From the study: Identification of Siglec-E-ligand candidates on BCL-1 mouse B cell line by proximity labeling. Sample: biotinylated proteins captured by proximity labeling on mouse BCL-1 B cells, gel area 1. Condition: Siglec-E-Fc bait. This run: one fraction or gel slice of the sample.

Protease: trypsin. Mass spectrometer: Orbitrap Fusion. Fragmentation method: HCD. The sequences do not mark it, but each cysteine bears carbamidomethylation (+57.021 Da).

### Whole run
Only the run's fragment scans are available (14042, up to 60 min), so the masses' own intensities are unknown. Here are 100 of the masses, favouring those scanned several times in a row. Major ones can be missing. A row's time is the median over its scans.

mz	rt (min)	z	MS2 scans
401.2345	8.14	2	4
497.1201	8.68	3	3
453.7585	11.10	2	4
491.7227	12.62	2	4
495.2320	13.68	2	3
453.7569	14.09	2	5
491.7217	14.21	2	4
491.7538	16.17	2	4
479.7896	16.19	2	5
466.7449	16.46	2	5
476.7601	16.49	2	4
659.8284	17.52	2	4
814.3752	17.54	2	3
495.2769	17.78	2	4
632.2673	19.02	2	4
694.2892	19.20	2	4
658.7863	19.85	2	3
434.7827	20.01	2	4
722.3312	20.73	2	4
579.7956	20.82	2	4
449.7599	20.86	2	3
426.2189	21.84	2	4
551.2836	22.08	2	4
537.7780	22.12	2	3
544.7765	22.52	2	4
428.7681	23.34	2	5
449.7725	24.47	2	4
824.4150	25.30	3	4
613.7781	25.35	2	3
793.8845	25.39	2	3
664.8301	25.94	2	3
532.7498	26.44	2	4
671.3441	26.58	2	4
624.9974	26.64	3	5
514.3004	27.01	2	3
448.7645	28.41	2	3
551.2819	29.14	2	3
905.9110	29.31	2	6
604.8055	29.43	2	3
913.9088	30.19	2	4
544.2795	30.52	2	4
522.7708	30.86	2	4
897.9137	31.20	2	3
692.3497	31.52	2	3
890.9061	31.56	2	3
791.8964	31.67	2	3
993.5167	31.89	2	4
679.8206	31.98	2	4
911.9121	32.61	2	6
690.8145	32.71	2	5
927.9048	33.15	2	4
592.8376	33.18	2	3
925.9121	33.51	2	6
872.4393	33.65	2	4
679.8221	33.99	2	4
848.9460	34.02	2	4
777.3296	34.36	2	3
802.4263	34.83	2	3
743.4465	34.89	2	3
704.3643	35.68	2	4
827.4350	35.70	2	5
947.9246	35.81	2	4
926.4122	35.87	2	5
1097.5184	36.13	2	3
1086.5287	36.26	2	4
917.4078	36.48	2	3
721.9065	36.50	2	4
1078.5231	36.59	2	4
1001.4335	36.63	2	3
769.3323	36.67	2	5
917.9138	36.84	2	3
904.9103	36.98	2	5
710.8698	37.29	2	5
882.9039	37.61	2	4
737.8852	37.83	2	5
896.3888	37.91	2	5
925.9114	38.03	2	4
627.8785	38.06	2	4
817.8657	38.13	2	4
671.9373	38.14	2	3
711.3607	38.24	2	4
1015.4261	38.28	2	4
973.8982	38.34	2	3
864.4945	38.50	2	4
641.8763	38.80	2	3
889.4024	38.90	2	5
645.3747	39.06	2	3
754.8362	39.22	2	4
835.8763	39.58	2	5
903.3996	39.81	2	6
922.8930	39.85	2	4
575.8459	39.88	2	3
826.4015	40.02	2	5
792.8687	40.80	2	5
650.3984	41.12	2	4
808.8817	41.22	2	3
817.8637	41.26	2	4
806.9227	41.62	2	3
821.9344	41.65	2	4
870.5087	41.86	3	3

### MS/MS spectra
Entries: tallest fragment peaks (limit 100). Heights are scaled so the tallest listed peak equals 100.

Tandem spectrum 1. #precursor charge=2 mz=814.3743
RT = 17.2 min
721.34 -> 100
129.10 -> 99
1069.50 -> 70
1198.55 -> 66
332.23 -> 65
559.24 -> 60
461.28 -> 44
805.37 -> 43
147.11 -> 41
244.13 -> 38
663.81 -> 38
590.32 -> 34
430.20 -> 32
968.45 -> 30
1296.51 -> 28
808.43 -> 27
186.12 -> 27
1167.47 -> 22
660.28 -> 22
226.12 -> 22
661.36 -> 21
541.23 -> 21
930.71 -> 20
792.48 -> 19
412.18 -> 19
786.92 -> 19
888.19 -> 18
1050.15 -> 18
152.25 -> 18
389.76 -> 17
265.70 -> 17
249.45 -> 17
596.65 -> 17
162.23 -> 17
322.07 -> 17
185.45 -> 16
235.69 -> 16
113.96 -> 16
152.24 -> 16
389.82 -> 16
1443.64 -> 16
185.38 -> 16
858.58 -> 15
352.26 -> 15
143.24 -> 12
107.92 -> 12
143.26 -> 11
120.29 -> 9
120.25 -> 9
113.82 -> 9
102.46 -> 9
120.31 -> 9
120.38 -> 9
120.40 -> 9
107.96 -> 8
ID: ADDKETCFAEEGKK
Posterior probability: 99%
Other possibilities: -
Peaks accounted for: {"721.34": "y12++", "129.10": "y1-H2O", "1069.50": "y9", "1198.55": "y10", "332.23": "y3", "559.24": "b5", "461.28": "y4", "805.37": "p-H2O++", "147.11": "y1", "244.13": "internal-DK", "663.81": "y11++", "590.32": "y5", "430.20": "b4", "968.45": "y8", "1296.51": "b11", "808.43": "y7", "186.12": "internal-GK", "1167.47": "b10", "660.28": "b6", "661.36": "y6", "541.23": "b5-H2O", "412.18": "b4-H2O"}

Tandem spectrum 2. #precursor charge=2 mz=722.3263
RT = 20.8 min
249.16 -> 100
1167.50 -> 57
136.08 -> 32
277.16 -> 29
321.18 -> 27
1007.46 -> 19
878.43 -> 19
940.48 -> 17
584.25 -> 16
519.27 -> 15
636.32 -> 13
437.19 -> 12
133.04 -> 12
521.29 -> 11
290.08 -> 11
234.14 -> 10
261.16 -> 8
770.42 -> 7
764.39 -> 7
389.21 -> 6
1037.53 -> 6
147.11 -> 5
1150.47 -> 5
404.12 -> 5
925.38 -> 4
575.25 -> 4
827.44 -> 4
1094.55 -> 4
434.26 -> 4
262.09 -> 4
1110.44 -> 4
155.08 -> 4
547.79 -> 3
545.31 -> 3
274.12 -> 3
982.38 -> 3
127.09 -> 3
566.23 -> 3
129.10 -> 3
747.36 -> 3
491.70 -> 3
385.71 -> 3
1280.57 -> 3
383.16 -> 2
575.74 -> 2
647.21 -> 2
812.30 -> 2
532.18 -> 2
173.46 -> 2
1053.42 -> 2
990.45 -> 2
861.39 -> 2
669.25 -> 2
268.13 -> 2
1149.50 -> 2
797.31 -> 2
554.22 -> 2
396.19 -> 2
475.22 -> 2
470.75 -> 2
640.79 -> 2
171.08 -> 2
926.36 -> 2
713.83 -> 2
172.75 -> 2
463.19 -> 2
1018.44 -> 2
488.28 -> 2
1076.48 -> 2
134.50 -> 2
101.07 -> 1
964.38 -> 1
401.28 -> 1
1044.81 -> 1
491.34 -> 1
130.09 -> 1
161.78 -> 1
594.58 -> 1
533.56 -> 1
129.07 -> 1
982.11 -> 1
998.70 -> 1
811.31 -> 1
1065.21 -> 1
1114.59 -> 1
ID: YICENQDSISSK
Posterior probability: 99%
Other possibilities: -
Peaks accounted for: {"249.16": "a2", "1167.50": "y10", "136.08": "imm(Y)", "277.16": "b2", "321.18": "y3", "1007.46": "y9", "878.43": "y8", "584.25": "y10++", "636.32": "y6", "437.19": "b3", "133.04": "imm(C(cam))", "521.29": "y5", "290.08": "internal-CE", "234.14": "y2", "764.39": "y7", "147.11": "y1", "1150.47": "y10-NH3", "404.12": "internal-CEN", "575.25": "y10-H2O++", "434.26": "y4", "262.09": "internal-CE-CO", "274.12": "internal-IC", "566.23": "b4", "129.10": "y1-H2O", "747.36": "y7-NH3", "575.74": "y10-NH3++", "532.18": "internal-CENQ", "861.39": "y8-NH3", "640.79": "y11++", "101.07": "imm(Q)", "130.09": "y1-NH3"}

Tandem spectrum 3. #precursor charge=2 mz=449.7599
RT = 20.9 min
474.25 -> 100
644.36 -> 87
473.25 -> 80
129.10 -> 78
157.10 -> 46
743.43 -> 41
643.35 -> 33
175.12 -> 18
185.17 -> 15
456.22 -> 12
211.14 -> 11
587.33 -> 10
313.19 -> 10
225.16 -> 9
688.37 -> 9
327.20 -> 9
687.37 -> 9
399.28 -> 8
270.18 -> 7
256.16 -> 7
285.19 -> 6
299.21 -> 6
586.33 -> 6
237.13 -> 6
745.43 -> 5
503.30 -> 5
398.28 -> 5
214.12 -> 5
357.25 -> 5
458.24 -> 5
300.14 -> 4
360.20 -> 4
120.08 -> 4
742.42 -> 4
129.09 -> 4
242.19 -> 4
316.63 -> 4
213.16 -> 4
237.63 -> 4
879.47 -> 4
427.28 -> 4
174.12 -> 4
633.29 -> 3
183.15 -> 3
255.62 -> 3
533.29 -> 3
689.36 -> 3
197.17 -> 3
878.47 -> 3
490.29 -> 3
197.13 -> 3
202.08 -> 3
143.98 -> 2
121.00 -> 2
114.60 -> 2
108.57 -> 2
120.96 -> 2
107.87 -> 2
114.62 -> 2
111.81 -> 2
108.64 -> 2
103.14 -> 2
ID: GVVGLP(+15.99)GQR
Posterior probability: 90%
Other possibilities: -
Peaks accounted for: {"473.25": "y4", "129.10": "a2", "157.10": "b2", "643.35": "y6", "175.12": "y1", "456.22": "y4-NH3", "313.19": "b4", "270.18": "internal-VGL", "256.16": "b3", "285.19": "a4", "586.33": "y5", "237.13": "y4++", "360.20": "y3", "742.42": "y7", "237.63": "y4++ iso1"}

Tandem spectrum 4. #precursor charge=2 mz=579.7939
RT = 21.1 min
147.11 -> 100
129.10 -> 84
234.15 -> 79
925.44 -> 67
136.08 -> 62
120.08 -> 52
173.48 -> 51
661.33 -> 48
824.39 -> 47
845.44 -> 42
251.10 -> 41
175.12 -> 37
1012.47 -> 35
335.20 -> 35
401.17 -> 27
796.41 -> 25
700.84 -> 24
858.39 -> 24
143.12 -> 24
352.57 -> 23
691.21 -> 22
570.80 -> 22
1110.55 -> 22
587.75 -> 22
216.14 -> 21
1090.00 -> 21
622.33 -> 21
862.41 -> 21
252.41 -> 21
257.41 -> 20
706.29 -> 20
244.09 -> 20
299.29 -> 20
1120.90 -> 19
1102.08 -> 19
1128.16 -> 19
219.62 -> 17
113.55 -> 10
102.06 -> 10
ID: REDIFYTSK
Posterior probability: 98%
Other possibilities: -
Peaks accounted for: {"147.11": "y1", "129.10": "y1-H2O", "234.15": "y2", "925.44": "b7", "136.08": "imm(Y)", "120.08": "imm(F)", "661.33": "b5", "824.39": "b6", "1012.47": "b8", "335.20": "y3", "401.17": "b3", "570.80": "p-H2O++", "216.14": "y2-H2O", "102.06": "imm(E)"}

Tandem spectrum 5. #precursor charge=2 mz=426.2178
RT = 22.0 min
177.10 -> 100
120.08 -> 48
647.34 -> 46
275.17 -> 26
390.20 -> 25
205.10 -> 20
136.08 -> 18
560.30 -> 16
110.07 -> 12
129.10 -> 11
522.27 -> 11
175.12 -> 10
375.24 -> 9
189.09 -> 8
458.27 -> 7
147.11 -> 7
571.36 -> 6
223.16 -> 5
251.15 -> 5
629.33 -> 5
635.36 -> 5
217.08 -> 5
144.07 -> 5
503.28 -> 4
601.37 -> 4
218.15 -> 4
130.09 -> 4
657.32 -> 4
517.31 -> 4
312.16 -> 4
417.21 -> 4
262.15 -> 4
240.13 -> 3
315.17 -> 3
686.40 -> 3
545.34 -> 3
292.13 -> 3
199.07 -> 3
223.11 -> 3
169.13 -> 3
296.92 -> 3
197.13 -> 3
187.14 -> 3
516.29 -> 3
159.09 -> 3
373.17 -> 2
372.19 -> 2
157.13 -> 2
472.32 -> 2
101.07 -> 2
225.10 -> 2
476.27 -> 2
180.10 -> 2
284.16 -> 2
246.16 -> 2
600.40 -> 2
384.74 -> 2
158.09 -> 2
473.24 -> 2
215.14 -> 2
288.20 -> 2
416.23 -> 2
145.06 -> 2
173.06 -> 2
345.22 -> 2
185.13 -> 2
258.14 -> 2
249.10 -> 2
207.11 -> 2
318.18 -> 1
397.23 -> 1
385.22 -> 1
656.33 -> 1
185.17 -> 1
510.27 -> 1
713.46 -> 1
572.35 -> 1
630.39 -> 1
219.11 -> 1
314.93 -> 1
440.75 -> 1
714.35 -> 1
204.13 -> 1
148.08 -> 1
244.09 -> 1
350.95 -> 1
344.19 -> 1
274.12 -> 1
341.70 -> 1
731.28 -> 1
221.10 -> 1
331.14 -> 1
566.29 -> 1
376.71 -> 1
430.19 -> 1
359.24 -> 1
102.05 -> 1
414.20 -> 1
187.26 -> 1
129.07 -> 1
ID: GFSGLDGAK
Posterior probability: 99%
Other possibilities: -
Peaks accounted for: {"177.10": "a2", "120.08": "imm(F)", "647.34": "y7", "275.17": "y3", "390.20": "y4", "205.10": "b2", "560.30": "y6", "129.10": "y1-H2O", "147.11": "y1", "629.33": "y7-H2O", "503.28": "y5", "218.15": "y2", "130.09": "y1-NH3", "417.21": "p-H2O++", "315.17": "y7-H2O++", "292.13": "b3", "373.17": "y4-NH3", "372.19": "y4-H2O", "101.07": "internal-GA-CO", "145.06": "internal-SG", "173.06": "internal-DG", "258.14": "y3-NH3", "244.09": "internal-DGA", "274.12": "b3-H2O", "331.14": "b4-H2O", "129.07": "internal-GA"}

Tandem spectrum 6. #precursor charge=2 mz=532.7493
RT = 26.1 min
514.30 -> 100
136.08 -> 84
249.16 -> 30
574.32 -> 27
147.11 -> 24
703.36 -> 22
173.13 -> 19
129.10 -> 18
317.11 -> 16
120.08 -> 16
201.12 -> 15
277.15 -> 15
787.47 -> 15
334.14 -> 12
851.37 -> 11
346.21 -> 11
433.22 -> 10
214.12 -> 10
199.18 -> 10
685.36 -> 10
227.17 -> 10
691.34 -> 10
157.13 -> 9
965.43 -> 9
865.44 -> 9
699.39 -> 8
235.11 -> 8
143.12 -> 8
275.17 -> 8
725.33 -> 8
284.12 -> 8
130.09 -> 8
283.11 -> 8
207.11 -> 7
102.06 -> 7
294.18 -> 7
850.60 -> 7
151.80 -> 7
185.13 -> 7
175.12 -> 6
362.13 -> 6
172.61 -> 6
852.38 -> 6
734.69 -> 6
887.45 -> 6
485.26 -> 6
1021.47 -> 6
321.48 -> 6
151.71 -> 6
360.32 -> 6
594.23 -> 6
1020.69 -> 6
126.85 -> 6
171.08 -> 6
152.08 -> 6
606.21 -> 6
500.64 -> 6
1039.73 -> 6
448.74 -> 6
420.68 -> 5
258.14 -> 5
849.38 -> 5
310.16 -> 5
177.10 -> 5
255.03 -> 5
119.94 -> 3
ID: VNCSFYFK
Posterior probability: 95%
Other possibilities: -
Peaks accounted for: {"136.08": "imm(Y)", "147.11": "y1", "129.10": "y1-H2O", "120.08": "imm(F)", "277.15": "y2-NH3", "851.37": "y6", "214.12": "b2", "691.34": "y5", "965.43": "y7", "130.09": "y1-NH3", "294.18": "y2"}

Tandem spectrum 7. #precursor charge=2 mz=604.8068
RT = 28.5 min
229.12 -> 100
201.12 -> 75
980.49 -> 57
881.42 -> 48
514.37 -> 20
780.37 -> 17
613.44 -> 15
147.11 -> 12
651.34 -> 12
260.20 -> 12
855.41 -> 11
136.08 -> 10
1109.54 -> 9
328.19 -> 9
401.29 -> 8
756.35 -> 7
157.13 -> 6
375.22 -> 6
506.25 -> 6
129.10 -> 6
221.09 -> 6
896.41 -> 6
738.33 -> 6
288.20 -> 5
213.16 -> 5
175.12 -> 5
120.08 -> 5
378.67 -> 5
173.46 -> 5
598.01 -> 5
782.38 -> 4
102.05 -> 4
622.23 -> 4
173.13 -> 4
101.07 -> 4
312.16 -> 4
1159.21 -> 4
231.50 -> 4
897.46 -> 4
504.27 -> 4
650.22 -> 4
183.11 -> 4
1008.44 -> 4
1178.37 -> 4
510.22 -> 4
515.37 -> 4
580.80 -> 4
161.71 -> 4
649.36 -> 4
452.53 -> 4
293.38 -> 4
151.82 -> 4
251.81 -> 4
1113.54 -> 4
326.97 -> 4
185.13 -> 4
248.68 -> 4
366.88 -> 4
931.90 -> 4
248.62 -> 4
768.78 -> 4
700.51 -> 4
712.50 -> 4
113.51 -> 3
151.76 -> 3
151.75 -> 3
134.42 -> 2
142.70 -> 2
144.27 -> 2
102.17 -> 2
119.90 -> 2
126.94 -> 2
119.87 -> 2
ID: VEVTEFEDIK
Posterior probability: 99%
Other possibilities: -
Peaks accounted for: {"229.12": "b2", "201.12": "a2", "980.49": "y8", "881.42": "y7", "780.37": "y6", "147.11": "y1", "651.34": "y5", "260.20": "y2", "1109.54": "y9", "328.19": "b3", "375.22": "y3", "129.10": "y1-H2O", "120.08": "imm(F)", "102.05": "imm(E)", "504.27": "y4"}

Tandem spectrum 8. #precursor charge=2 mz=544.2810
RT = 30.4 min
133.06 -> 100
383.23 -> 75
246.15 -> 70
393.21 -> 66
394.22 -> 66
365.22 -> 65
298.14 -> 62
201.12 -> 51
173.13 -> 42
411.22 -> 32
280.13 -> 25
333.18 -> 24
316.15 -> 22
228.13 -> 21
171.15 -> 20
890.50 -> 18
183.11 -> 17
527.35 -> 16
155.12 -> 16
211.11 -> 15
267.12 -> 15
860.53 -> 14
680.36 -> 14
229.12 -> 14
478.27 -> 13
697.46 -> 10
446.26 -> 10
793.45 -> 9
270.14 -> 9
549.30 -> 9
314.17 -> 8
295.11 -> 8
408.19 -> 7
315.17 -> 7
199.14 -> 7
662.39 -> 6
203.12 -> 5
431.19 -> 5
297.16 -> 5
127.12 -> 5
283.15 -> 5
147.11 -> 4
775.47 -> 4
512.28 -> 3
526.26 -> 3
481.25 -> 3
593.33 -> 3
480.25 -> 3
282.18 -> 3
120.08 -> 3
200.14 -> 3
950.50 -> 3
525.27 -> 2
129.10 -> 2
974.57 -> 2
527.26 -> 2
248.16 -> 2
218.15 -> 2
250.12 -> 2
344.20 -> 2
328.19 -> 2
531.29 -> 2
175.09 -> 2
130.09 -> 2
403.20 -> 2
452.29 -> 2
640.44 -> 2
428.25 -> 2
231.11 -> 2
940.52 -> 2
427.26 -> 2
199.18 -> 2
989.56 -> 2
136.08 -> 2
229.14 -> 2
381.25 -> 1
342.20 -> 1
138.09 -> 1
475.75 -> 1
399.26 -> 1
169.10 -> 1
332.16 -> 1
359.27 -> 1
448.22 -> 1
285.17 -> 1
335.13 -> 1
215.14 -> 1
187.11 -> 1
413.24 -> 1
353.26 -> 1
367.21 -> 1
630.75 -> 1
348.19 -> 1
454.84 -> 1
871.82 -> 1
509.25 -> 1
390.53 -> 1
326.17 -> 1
ID: M(+15.99)FLSFPTTK
Posterior probability: 90%
Other possibilities: -
Peaks accounted for: {"267.12": "a2", "680.36": "y6", "446.26": "y4", "793.45": "y7", "295.11": "b2", "408.19": "b3", "147.11": "y1", "512.28": "p-CH4SO++", "593.33": "y5", "120.08": "imm(F)", "129.10": "y1-H2O", "248.16": "y2", "344.20": "b3-CH4SO", "130.09": "y1-NH3", "428.25": "y4-H2O", "231.11": "b2-CH4SO", "940.52": "y8"}
Likely co-fragmented peptide: VVDLLAPYAK [z=2] - b2 199.14, y2 218.15, b3 314.17, b4 427.26, y4 478.27, y5 549.30, y6 662.39, y7 775.47, y8 890.50

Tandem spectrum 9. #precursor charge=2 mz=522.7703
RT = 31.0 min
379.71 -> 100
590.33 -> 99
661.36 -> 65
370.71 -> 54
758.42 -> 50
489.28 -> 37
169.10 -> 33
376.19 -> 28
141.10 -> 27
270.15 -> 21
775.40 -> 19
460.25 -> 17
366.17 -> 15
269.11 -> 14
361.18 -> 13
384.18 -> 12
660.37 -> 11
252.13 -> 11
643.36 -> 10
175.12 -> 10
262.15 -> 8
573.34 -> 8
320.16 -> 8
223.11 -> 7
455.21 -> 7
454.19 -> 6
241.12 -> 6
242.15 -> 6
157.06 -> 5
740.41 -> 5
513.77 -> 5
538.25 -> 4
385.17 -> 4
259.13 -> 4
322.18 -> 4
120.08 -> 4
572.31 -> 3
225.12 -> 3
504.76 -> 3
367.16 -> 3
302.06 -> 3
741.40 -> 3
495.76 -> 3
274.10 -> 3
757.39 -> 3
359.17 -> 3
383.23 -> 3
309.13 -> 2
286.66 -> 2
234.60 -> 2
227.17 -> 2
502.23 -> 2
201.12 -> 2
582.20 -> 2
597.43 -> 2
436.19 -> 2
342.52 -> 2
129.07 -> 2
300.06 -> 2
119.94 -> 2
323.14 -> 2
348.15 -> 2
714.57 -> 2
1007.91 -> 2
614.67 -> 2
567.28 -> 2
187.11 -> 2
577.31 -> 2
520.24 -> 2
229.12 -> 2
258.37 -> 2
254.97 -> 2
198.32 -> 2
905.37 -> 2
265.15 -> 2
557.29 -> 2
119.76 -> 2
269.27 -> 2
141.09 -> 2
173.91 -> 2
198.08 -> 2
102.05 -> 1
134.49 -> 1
ID: (+27.99)-QLDSIVGER
Posterior probability: 80%
Other possibilities: other - 20%
Peaks accounted for: {"270.15": "b2", "775.40": "y7", "460.25": "y4", "361.18": "y3", "660.37": "y6", "252.13": "b2-H2O", "175.12": "y1", "573.34": "y5", "454.19": "b4-H2O", "242.15": "a2", "157.06": "b1", "513.77": "p-H2O++", "385.17": "b3", "367.16": "b3-H2O", "757.39": "y7-H2O", "129.07": "a1", "567.28": "b5-H2O"}

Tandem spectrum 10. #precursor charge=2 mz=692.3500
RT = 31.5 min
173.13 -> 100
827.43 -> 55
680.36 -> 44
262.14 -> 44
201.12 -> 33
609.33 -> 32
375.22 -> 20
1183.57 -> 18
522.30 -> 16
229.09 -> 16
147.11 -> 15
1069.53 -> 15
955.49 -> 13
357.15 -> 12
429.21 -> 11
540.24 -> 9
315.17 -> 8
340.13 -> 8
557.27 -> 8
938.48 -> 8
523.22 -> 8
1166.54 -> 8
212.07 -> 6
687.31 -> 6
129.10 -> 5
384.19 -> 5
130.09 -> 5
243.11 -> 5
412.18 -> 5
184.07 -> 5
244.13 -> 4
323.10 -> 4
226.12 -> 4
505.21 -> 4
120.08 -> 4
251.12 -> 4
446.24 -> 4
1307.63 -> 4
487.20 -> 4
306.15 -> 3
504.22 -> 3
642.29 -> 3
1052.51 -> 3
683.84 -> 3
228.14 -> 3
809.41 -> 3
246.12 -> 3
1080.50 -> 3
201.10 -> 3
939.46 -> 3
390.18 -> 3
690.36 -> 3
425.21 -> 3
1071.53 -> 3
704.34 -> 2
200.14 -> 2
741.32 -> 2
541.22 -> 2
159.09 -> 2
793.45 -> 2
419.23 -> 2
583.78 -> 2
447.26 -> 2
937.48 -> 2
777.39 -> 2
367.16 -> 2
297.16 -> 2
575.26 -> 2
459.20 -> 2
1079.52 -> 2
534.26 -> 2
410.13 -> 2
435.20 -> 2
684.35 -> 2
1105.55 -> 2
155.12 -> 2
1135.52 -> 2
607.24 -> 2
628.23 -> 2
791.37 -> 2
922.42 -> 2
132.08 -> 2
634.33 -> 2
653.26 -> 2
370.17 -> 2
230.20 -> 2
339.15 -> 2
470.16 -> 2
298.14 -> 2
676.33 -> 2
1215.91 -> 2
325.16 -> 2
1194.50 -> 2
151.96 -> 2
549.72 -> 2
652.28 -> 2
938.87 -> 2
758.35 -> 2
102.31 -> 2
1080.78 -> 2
ID: SLNNQFASFIDK
Posterior probability: 99%
Other possibilities: -
Peaks accounted for: {"173.13": "a2", "827.43": "y7", "680.36": "y6", "262.14": "y2", "201.12": "b2", "609.33": "y5", "375.22": "y3", "1183.57": "y10", "522.30": "y4", "229.09": "internal-NN", "147.11": "y1", "1069.53": "y9", "955.49": "y8", "357.15": "internal-NNQ", "429.21": "b4", "540.24": "b5-NH3", "315.17": "b3", "557.27": "b5", "1166.54": "y10-NH3", "687.31": "b6-NH3", "129.10": "y1-H2O", "130.09": "y1-NH3", "243.11": "internal-NQ", "412.18": "b4-NH3", "244.13": "y2-H2O", "120.08": "imm(F)", "306.15": "internal-FAS", "504.22": "internal-NNQF", "1052.51": "y9-NH3", "683.84": "p-NH3++", "228.14": "internal-LN", "201.10": "internal-NN-CO", "390.18": "internal-NQF", "704.34": "b6", "200.14": "internal-LN-CO", "419.23": "internal-ASFI", "583.78": "y10-NH3++", "937.48": "y8-H2O", "297.16": "b3-H2O", "298.14": "b3-NH3", "758.35": "b7-NH3"}

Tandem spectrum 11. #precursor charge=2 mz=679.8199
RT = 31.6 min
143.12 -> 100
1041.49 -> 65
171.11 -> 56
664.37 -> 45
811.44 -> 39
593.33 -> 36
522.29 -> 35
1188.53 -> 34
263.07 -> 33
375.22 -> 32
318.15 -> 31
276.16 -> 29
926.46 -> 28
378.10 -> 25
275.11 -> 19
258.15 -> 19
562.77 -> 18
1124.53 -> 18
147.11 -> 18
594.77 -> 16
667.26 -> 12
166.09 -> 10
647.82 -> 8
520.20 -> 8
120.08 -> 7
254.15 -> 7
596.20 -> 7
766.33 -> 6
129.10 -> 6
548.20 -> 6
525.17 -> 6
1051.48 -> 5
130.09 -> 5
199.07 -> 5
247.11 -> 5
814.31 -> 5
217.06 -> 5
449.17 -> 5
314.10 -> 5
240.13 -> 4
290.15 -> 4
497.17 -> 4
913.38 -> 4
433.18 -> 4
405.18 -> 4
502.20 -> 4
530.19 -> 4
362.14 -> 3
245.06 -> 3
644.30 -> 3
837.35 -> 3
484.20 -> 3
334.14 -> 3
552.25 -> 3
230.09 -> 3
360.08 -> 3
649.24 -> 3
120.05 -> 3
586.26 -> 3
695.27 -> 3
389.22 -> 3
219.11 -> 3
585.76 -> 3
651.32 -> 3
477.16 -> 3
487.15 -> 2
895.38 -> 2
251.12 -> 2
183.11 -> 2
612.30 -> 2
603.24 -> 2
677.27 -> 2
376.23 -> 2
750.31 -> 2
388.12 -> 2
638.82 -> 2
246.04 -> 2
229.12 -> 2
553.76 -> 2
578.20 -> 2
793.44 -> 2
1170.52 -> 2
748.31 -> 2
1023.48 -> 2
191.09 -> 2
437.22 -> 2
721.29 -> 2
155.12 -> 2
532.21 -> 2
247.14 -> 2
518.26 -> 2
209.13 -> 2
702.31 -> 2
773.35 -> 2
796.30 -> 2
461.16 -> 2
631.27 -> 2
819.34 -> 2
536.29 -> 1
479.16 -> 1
ID: AVM(+15.99)DDFAAFVEK
Posterior probability: 99%
Other possibilities: -
Peaks accounted for: {"143.12": "a2", "1041.49": "y9", "171.11": "b2", "664.37": "y6", "811.44": "y7", "593.33": "y5", "522.29": "y4", "1188.53": "y10", "263.07": "internal-M(+15.99)D", "375.22": "y3", "318.15": "b3", "276.16": "y2", "926.46": "y8", "378.10": "internal-M(+15.99)DD", "258.15": "y2-H2O", "562.77": "y10-CH4SO++", "1124.53": "y10-CH4SO", "147.11": "y1", "594.77": "y10++", "647.82": "p-CH4SO++", "520.20": "a5", "120.08": "imm(F)", "254.15": "b3-CH4SO", "129.10": "y1-H2O", "548.20": "b5", "525.17": "internal-M(+15.99)DDF", "130.09": "y1-NH3", "247.11": "internal-VM(+15.99)", "449.17": "internal-DDFA", "290.15": "a3", "433.18": "b4", "405.18": "a4", "530.19": "b5-H2O", "362.14": "internal-VM(+15.99)D", "644.30": "y11++", "837.35": "b8", "484.20": "b5-CH4SO", "334.14": "internal-DFA", "586.26": "y10-NH3++", "695.27": "b6", "389.22": "internal-AAFV", "219.11": "internal-FA", "585.76": "y10-H2O++", "612.30": "y11-CH4SO++", "677.27": "b6-H2O", "229.12": "internal-VE", "1170.52": "y10-H2O", "1023.48": "y9-H2O", "437.22": "internal-FAAF", "247.14": "internal-FV", "702.31": "b7-CH4SO", "773.35": "b8-CH4SO", "631.27": "b6-CH4SO", "819.34": "b8-H2O"}

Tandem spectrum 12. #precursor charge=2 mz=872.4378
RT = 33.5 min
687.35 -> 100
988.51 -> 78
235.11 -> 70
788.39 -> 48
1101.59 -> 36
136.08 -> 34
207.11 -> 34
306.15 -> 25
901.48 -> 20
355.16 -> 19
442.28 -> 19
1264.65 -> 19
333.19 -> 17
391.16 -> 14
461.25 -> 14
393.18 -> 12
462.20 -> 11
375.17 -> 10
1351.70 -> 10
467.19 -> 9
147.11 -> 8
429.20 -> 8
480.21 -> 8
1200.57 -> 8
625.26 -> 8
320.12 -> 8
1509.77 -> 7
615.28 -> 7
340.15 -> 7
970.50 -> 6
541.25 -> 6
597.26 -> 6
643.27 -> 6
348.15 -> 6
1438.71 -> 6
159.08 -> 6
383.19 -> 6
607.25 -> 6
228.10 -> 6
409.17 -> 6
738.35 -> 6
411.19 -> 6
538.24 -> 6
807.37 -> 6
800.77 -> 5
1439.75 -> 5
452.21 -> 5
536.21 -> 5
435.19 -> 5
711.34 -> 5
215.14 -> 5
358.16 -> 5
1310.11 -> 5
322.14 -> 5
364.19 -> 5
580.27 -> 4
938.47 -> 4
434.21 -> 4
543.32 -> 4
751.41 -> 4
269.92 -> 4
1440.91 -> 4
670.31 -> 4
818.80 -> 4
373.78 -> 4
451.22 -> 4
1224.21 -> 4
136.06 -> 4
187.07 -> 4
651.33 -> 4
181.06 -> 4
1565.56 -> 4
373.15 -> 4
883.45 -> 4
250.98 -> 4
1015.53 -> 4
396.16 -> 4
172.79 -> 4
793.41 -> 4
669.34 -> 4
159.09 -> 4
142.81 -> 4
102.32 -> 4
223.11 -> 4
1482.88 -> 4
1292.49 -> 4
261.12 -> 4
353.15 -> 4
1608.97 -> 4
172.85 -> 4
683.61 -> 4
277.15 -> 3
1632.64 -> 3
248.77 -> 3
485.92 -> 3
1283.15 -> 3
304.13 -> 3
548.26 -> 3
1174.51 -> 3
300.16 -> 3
ID: YAASSYLSLTPEQWK
Posterior probability: 99%
Other possibilities: -
Peaks accounted for: {"687.35": "y5", "988.51": "y8", "235.11": "b2", "788.39": "y6", "1101.59": "y9", "136.08": "imm(Y)", "207.11": "a2", "306.15": "b3", "901.48": "y7", "355.16": "internal-PEQ", "1264.65": "y10", "333.19": "y2", "461.25": "y3", "393.18": "b4", "462.20": "b5-H2O", "375.17": "b4-H2O", "1351.70": "y11", "147.11": "y1", "480.21": "b5", "625.26": "b6-H2O", "1509.77": "y13", "615.28": "a6", "970.50": "y8-H2O", "643.27": "b6", "1438.71": "y12", "159.08": "internal-AS", "409.17": "internal-ASSY", "738.35": "b7-H2O", "452.21": "a5", "215.14": "internal-LT", "938.47": "b9-H2O", "670.31": "y5-NH3", "451.22": "internal-SSYL", "669.34": "y5-H2O", "159.09": "imm(W)"}

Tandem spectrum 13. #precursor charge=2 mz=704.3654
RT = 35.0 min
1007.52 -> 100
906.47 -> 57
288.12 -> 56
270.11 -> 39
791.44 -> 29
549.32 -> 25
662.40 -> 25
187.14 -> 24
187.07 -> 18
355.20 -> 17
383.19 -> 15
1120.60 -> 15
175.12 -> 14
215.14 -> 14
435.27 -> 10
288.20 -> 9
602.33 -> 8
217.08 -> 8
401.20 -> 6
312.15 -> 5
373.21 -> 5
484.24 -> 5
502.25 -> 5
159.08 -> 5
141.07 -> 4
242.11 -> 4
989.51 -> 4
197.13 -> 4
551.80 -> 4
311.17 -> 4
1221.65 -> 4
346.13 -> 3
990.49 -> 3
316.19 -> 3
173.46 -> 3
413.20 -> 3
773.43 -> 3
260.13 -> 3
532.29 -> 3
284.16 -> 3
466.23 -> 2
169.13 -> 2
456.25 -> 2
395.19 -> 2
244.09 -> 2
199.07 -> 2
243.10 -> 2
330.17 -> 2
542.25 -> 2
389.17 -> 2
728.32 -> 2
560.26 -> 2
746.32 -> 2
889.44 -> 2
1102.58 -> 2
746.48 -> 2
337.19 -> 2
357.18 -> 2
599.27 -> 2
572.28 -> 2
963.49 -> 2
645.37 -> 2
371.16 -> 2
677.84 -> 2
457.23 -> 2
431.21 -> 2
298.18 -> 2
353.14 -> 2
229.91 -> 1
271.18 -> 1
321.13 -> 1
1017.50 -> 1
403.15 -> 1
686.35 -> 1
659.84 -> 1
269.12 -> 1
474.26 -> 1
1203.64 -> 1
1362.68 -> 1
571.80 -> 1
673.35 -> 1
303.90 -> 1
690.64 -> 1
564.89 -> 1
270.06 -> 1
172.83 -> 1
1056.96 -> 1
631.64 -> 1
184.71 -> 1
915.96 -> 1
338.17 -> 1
ID: ADTLTDEINFLR
Posterior probability: 99%
Other possibilities: -
Peaks accounted for: {"1007.52": "y8", "906.47": "y7", "288.12": "b3", "270.11": "b3-H2O", "791.44": "y6", "549.32": "y4", "662.40": "y5", "187.14": "internal-TL-CO", "187.07": "b2", "383.19": "b4-H2O", "1120.60": "y9", "175.12": "y1", "215.14": "internal-TL", "435.27": "y3", "288.20": "y2", "602.33": "y10-H2O++", "217.08": "internal-DT", "401.20": "b4", "373.21": "a4", "484.24": "b5-H2O", "502.25": "b5", "159.08": "a2", "989.51": "y8-H2O", "197.13": "internal-TL-H2O", "551.80": "y9-H2O++", "1221.65": "y10", "346.13": "internal-TDE", "990.49": "y8-NH3", "316.19": "internal-TLT", "773.43": "y6-H2O", "260.13": "a3", "532.29": "y4-NH3", "199.07": "internal-DT-H2O", "330.17": "internal-DTL", "728.32": "b7-H2O", "746.32": "b7", "889.44": "y7-NH3", "599.27": "b6-H2O", "645.37": "y5-NH3", "431.21": "internal-DTLT", "298.18": "internal-TLT-H2O", "271.18": "y2-NH3", "659.84": "y11-H2O++", "474.26": "a5", "1203.64": "y10-H2O"}

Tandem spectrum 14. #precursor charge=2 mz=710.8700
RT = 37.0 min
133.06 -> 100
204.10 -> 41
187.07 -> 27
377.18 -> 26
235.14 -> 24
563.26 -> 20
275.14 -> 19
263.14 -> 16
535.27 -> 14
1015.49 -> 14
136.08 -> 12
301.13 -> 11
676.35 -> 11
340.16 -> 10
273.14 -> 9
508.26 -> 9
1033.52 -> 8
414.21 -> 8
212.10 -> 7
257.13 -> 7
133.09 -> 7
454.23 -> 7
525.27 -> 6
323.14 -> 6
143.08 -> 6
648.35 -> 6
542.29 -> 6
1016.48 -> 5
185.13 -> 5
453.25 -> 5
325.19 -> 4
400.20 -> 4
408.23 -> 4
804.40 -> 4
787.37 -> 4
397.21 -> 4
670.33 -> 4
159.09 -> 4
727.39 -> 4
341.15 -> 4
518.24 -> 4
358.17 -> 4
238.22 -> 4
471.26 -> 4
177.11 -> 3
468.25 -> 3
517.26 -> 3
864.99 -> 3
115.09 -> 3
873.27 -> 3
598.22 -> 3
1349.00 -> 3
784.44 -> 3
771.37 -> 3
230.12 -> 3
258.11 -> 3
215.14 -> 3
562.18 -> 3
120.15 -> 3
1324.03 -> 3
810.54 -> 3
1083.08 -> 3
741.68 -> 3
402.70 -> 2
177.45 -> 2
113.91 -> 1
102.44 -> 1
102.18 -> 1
ID: YVNWIQQTIAAN
Posterior probability: 99%
Other possibilities: -
Peaks accounted for: {"133.06": "y1", "204.10": "y2", "187.07": "y2-NH3", "377.18": "b3", "235.14": "a2", "563.26": "b4", "275.14": "y3", "263.14": "b2", "535.27": "a4", "1015.49": "b8-H2O", "136.08": "imm(Y)", "301.13": "internal-NW", "676.35": "b5", "340.16": "internal-QQT-H2O", "273.14": "internal-NW-CO", "1033.52": "b8", "414.21": "internal-NWI", "212.10": "internal-QT-H2O", "257.13": "y3-H2O", "143.08": "internal-AA", "648.35": "a5", "1016.48": "b8-NH3", "185.13": "internal-IA", "400.20": "internal-VNW", "804.40": "b6", "159.09": "imm(W)", "358.17": "internal-QQT", "471.26": "y5-H2O", "115.09": "internal-AA-CO", "230.12": "internal-QT", "258.11": "y3-NH3", "215.14": "internal-TI"}

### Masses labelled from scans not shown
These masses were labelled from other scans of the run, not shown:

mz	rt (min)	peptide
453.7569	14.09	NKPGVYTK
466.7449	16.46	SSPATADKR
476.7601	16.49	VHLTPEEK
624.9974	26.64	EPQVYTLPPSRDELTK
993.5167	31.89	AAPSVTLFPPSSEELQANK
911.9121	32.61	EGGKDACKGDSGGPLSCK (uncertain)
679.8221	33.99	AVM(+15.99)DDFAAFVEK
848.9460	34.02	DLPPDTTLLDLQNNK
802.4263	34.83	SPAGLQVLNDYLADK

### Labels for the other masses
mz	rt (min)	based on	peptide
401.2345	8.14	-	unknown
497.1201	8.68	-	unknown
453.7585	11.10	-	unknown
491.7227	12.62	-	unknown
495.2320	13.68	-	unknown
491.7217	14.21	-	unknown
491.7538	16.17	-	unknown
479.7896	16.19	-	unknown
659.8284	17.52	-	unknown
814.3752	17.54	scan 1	ADDKETCFAEEGKK
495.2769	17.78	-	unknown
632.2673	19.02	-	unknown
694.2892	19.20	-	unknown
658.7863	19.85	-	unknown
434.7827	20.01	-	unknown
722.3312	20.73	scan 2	YICENQDSISSK
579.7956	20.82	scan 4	REDIFYTSK
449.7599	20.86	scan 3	GVVGLP(+15.99)GQR
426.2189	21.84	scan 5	GFSGLDGAK
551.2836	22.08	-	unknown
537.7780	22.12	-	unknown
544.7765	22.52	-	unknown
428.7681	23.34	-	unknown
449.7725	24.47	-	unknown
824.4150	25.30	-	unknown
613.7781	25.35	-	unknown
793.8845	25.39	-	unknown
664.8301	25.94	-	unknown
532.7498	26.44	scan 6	VNCSFYFK
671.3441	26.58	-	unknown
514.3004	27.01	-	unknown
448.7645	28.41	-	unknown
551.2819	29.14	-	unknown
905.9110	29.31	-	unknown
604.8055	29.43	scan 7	VEVTEFEDIK
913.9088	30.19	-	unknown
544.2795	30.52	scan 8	M(+15.99)FLSFPTTK
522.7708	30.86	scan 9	(+27.99)-QLDSIVGER (uncertain)
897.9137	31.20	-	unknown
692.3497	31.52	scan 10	SLNNQFASFIDK
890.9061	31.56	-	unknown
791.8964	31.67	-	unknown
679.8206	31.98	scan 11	AVM(+15.99)DDFAAFVEK
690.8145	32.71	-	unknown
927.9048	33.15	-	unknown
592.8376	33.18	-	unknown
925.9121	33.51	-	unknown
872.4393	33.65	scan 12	YAASSYLSLTPEQWK
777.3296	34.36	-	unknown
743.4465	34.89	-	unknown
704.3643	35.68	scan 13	ADTLTDEINFLR
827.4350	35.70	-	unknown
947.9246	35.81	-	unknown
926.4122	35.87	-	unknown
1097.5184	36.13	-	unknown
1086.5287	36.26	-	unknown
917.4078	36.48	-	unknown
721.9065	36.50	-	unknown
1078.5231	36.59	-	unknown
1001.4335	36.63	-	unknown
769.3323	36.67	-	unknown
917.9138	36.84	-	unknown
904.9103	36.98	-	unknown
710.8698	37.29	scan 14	YVNWIQQTIAAN
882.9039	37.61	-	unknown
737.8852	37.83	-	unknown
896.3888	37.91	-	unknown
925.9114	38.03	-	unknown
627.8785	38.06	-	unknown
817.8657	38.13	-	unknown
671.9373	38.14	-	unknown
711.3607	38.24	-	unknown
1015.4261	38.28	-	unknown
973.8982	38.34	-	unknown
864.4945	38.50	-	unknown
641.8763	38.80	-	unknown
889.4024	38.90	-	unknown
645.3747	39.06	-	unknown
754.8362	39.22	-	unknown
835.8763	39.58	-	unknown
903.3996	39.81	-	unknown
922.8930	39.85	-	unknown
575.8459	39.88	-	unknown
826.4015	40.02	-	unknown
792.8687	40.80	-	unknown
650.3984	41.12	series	probably an ethoxylated polymer, in a series 44.026 Da apart in neutral mass
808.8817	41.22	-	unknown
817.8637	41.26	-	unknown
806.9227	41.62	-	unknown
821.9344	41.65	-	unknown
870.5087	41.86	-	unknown